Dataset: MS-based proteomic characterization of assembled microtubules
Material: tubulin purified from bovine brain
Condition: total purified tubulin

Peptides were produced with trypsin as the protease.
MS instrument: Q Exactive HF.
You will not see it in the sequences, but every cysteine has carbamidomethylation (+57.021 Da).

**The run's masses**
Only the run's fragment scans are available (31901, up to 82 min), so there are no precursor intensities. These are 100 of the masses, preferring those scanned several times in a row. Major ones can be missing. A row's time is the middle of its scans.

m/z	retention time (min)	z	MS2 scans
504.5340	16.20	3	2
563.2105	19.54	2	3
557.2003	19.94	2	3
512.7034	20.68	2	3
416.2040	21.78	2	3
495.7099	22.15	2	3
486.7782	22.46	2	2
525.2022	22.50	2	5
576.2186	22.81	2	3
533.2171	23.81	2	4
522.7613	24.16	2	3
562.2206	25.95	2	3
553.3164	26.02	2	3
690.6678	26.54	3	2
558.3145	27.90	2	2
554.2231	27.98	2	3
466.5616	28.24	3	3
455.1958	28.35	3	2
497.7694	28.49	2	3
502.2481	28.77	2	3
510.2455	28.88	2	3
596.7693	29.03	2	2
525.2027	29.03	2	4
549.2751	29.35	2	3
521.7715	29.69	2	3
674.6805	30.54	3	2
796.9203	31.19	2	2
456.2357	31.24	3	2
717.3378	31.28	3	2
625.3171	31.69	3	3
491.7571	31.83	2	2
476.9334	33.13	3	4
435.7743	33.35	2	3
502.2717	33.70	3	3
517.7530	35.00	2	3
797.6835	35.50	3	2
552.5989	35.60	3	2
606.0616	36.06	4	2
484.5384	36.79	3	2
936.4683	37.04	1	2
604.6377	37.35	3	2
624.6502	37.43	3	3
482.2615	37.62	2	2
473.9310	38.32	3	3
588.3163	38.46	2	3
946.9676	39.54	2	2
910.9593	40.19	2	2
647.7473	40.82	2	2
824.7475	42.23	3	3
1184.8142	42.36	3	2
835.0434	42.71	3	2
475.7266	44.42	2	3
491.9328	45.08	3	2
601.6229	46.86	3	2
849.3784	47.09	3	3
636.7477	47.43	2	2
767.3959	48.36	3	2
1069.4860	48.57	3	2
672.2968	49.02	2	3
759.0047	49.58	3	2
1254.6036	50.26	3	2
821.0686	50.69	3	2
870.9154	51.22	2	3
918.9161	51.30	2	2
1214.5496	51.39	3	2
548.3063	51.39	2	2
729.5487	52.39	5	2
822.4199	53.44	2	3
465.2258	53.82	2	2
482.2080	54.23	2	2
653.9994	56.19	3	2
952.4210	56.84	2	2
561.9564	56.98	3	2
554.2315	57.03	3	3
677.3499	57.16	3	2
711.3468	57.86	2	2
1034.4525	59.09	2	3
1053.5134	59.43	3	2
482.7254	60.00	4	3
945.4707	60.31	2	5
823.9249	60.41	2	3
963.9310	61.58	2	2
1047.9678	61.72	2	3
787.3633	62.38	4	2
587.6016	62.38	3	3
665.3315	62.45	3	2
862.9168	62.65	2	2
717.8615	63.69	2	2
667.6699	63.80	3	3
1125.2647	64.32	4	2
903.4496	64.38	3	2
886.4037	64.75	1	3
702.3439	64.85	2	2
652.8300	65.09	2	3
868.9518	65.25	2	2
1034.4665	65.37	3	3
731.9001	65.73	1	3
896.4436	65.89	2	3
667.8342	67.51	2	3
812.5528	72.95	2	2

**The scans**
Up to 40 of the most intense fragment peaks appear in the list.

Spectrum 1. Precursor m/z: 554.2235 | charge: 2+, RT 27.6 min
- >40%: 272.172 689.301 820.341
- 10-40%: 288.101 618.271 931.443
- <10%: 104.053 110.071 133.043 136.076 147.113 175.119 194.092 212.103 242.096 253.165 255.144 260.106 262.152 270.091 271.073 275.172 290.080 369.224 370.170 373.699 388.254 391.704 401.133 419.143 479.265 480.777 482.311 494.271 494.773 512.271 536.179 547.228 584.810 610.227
Marked peaks:
ion	m/z
y1 +R	175.12
y2 +P	272.17
y4 +CD	547.23
y5 +A	618.27
y6 +A	689.30
y7 +M	820.34
b2 +[+42.0106]-NM	288.10
b3 +M	419.14
y2-NH3	255.14
y3-NH3	370.17
b2-H2O	270.09
b2-NH3	271.07
b3-H2O	401.13
a2	260.11
M immonium	104.05
C(cam) immonium	133.04
Rank 1: [+42.0106]-NMMAACDPR, fair, 75%

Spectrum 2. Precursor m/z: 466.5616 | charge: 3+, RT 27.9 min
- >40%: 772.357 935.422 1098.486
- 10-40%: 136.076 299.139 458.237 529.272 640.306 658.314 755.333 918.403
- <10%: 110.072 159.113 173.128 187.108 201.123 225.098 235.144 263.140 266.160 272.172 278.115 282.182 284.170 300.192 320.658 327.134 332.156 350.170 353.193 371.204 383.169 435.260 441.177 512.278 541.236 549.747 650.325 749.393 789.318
Marked peaks:
ion	m/z
y2 +HK	284.17
y3 +S	371.20
y4 +S	458.24
y5 +A	529.27
y6 +E	658.31
y7 +N	772.36
y8 +Y	935.42
y9 +Y	1098.49
y9(2+)	549.75
b2 +IS	201.12
b3 +V	300.19
y2-H2O	266.16
y3-H2O	353.19
y6-H2O	640.31
y6-H2O(2+)	320.66
y7-NH3	755.33
y8-NH3	918.40
y9-NH3(2+)	541.24
b3-H2O	282.18
a2	173.13
internal SV-CO	159.11
internal SV	187.11
internal SH	225.10
internal VY-CO	235.14
internal VY	263.14
internal YN	278.12
internal YY-CO	299.14
internal YY	327.13
internal SVY	350.17
internal ASSH	383.17
internal YYN	441.18
H immonium	110.07
Y immonium	136.08
Rank 1: ISVYYNEASSHK, firm, 99%

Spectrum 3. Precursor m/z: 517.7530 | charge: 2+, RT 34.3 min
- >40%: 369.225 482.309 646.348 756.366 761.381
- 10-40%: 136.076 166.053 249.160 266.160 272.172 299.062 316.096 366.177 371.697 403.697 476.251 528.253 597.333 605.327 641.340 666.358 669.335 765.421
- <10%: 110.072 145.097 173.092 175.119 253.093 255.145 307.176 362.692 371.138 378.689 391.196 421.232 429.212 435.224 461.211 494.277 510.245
Marked peaks:
ion	m/z
y1 +M[+15.9949]	166.05
y5	669.34
y6(2+) +H	403.70
y7(2+) +D	461.21
b3 +LDH	366.18
b4 +K	494.28
b5 +F	641.34
b6 +D	756.37
b6(2+)	378.69
b7(2+) +L	435.22
y5-CH4SO	605.33
y6-CH4SO(2+)	371.70
y7-CH4SO(2+)	429.21
internal KFD	391.20
internal DHKF	528.25
H immonium	110.07
Rank 1: LDHKFDLM[+15.9949], firm, 99%

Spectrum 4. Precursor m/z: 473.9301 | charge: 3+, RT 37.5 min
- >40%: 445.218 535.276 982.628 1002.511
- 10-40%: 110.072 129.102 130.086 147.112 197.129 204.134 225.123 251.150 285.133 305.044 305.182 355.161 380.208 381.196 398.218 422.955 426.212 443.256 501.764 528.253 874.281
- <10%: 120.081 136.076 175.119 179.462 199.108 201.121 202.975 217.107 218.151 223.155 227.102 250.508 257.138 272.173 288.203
Marked peaks:
ion	m/z
y1 +K	147.11
y2 +G	204.13
y3 +T	305.18
y8(2+)	443.26
b2 +HL	251.15
b3 +F	398.22
b4 +H	535.28
b7(2+) +PEQ	445.22
b8 +L	1002.51
b8(2+)	501.76
y1-H2O	129.10
y1-NH3	130.09
y4-NH3(2+)	201.12
b3-H2O	380.21
a2	223.16
internal PE-CO	199.11
internal PE	227.10
internal FH-CO	257.14
internal FH	285.13
internal PEQ	355.16
H immonium	110.07
F immonium	120.08
Rank 1: HLFHPEQLITGK, firm, 99%

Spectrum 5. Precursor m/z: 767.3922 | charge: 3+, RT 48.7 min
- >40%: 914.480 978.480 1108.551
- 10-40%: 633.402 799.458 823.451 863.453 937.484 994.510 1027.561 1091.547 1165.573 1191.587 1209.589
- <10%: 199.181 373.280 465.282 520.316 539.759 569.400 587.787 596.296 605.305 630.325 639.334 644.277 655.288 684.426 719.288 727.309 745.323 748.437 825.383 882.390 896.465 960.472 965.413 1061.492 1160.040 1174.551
Marked peaks:
ion	m/z
y3 +LIK	373.28
y4 +M[+15.9949]	520.32
y5 +I	633.40
y7 +N[+0.9840]D	863.45
y8 +D	978.48
b4	465.28
b7 +PNF	823.45
b8 +N	937.48
b9 +G	994.51
b10 +N	1108.55
b11 +T	1209.59
b11(2+)	605.31
y5-CH4SO	569.40
y6-CH4SO	684.43
y7-CH4SO	799.46
y8-CH4SO	914.48
y8-H2O	960.47
y9-CH4SO	1027.56
b11-H2O	1191.59
b11-H2O(2+)	596.30
b15-H2O(2+)	825.38
a2	199.18
internal PNFNGN	644.28
Rank 1: IITHPNFNGNTLDN[+0.9840]DIM[+15.9949]LIK, firm, 98%

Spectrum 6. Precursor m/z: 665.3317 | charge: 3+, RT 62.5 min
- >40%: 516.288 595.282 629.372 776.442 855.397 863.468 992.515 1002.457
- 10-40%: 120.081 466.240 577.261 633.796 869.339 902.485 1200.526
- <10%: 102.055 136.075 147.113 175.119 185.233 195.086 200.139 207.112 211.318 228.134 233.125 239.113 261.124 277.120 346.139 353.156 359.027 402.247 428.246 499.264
Marked peaks:
ion	m/z
y1 +R	175.12
y3 +NL	402.25
y4 +N	516.29
y5 +I	629.37
y6 +F	776.44
y7 +S	863.47
y8 +E	992.52
b2 +TH	239.11
b3 +N	353.16
b4 +L	466.24
b5 +E	595.28
b7 +PY	855.40
b8 +F	1002.46
y4-NH3	499.26
b10-H2O	1200.53
internal NL-CO	200.14
internal NL	228.13
internal PY	261.12
internal FE	277.12
E immonium	102.06
F immonium	120.08
Y immonium	136.08
Rank 1: THNLEPYFESFINNLR, firm, 99%

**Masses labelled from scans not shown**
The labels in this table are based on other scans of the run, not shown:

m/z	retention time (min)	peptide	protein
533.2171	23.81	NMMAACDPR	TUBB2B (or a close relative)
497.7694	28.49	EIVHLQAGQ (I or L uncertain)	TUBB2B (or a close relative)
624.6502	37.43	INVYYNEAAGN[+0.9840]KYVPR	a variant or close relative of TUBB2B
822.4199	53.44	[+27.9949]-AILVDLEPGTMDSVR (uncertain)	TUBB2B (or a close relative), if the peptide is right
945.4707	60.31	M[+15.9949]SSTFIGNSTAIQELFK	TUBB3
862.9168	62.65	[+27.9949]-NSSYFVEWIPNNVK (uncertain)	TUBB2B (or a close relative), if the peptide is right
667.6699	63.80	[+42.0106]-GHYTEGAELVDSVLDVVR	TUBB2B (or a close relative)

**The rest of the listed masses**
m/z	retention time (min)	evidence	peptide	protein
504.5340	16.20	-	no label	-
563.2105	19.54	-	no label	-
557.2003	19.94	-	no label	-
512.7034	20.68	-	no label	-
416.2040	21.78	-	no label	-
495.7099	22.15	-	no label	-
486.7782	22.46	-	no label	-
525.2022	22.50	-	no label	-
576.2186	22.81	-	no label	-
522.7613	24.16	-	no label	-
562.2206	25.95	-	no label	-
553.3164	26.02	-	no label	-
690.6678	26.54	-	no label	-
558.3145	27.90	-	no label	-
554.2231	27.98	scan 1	[+42.0106]-NMMAACDPR (uncertain)	TUBB2B (or a close relative), if the peptide is right
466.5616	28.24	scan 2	ISVYYNEASSHK	TUBB3
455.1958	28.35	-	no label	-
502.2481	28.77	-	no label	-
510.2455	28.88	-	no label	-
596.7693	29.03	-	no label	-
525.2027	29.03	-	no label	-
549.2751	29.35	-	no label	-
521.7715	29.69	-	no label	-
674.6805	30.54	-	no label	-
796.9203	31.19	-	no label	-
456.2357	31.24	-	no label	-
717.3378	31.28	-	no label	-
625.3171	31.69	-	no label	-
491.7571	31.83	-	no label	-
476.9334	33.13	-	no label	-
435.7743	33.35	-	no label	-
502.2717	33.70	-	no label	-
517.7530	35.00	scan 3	LDHKFDLM[+15.9949]	Tubulin alpha-1B chain (P81947) (or a close relative)
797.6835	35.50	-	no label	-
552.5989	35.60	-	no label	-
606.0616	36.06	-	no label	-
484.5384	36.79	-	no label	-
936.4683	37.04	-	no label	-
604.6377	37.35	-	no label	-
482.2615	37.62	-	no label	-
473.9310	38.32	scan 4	HLFHPEQLITGK	TUBA8
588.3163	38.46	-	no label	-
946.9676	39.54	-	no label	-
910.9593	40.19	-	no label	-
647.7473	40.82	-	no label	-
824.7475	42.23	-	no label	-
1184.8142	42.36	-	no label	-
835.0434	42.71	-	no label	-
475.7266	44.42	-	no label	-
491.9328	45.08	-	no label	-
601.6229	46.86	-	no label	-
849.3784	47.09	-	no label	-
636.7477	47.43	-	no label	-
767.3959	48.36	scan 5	IITHPNFNGNTLDN[+0.9840]DIM[+15.9949]LIK	Trypsin (P00761) of Sus scrofa, a contaminant
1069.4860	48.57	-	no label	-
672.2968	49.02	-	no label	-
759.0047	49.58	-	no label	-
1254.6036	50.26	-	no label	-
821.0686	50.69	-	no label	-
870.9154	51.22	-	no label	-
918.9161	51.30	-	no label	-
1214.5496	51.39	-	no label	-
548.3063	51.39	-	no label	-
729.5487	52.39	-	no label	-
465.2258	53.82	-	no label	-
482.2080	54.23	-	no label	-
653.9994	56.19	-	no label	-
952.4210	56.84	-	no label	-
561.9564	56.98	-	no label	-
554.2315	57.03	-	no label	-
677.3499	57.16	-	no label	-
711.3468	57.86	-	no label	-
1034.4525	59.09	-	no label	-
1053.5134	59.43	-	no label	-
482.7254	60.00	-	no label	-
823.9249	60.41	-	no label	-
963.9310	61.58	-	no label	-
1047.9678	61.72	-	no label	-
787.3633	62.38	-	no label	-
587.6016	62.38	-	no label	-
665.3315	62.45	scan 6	THNLEPYFESFINNLR	KRT1 of Homo sapiens (or a close relative), a contaminant
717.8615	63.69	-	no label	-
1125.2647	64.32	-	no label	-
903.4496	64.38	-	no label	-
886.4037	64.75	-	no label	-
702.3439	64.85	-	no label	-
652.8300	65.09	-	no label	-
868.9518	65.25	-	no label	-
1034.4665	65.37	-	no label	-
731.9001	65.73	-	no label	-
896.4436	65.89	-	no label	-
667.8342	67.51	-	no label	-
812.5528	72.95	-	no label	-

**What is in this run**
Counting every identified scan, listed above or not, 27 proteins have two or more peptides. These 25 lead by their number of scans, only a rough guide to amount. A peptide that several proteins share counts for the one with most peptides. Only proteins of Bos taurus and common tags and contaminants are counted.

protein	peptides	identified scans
Tubulin alpha-1B chain (P81947) (or a close relative)	125	717
Tubulin beta-2B chain (TUBB2B, Q6B856)	128	707
Tubulin beta-3 chain (TUBB3, Q2T9S0)	43	138
Tubulin beta-4B chain (TUBB4B, Q3MHM5)	27	130
Trypsin (P00761, Sus scrofa), a common contaminant	17	53
Tubulin beta-4A chain (TUBB4A, Q3ZBU7)	16	50
Keratin, type II cytoskeletal 1 (KRT1, P04264, Homo sapiens), a common contaminant	31	42
Keratin, type I cytoskeletal 10 (KRT10, P13645, Homo sapiens), a common contaminant	27	34
Keratin, type II cytoskeletal 2 epidermal (KRT2, P35908, Homo sapiens), a common contaminant	28	33
Tubulin alpha-4A chain (TUBA4A, P81948)	14	29
Tubulin alpha-1D chain (TUBA1D, Q2HJ86) (or a close relative)	4	28
Keratin, type I cytoskeletal 9 (KRT9, P35527, Homo sapiens), a common contaminant	19	25
Tubulin alpha-8 chain (TUBA8, Q2HJB8)	8	12
Keratin, type II cytoskeletal 5 (KRT5, Q5XQN5)	9	10
Tubulin beta-5 chain (TUBB5, Q2KJD0)	3	9
Keratin, type I cytoskeletal 14 (KRT14, P02533, Homo sapiens), a common contaminant	5	6
Keratin, type II cytoskeletal 6A (KRT6A, P02538, Homo sapiens), a common contaminant	5	5
Keratin, type I cytoskeletal 16 (KRT16, P08779, Homo sapiens), a common contaminant	5	5
Tubulin alpha-1C chain (TUBA1C, Q3ZCJ7)	3	4
Glycogen phosphorylase, brain form (PYGB, Q3B7M9)	3	4
Desmoglein-1 (DSG1, Q02413, Homo sapiens), a common contaminant	3	3
Filaggrin-2 (FLG2, Q5D862, Homo sapiens), a common contaminant	3	3
Tubulin alpha-3 chain (TUBA3, Q32KN8)	2	3
Tubulin beta-6 chain (TUBB6, Q2HJ81)	2	2
Keratin, type II cytoskeletal 5 (KRT5, P13647, Homo sapiens), a common contaminant	2	2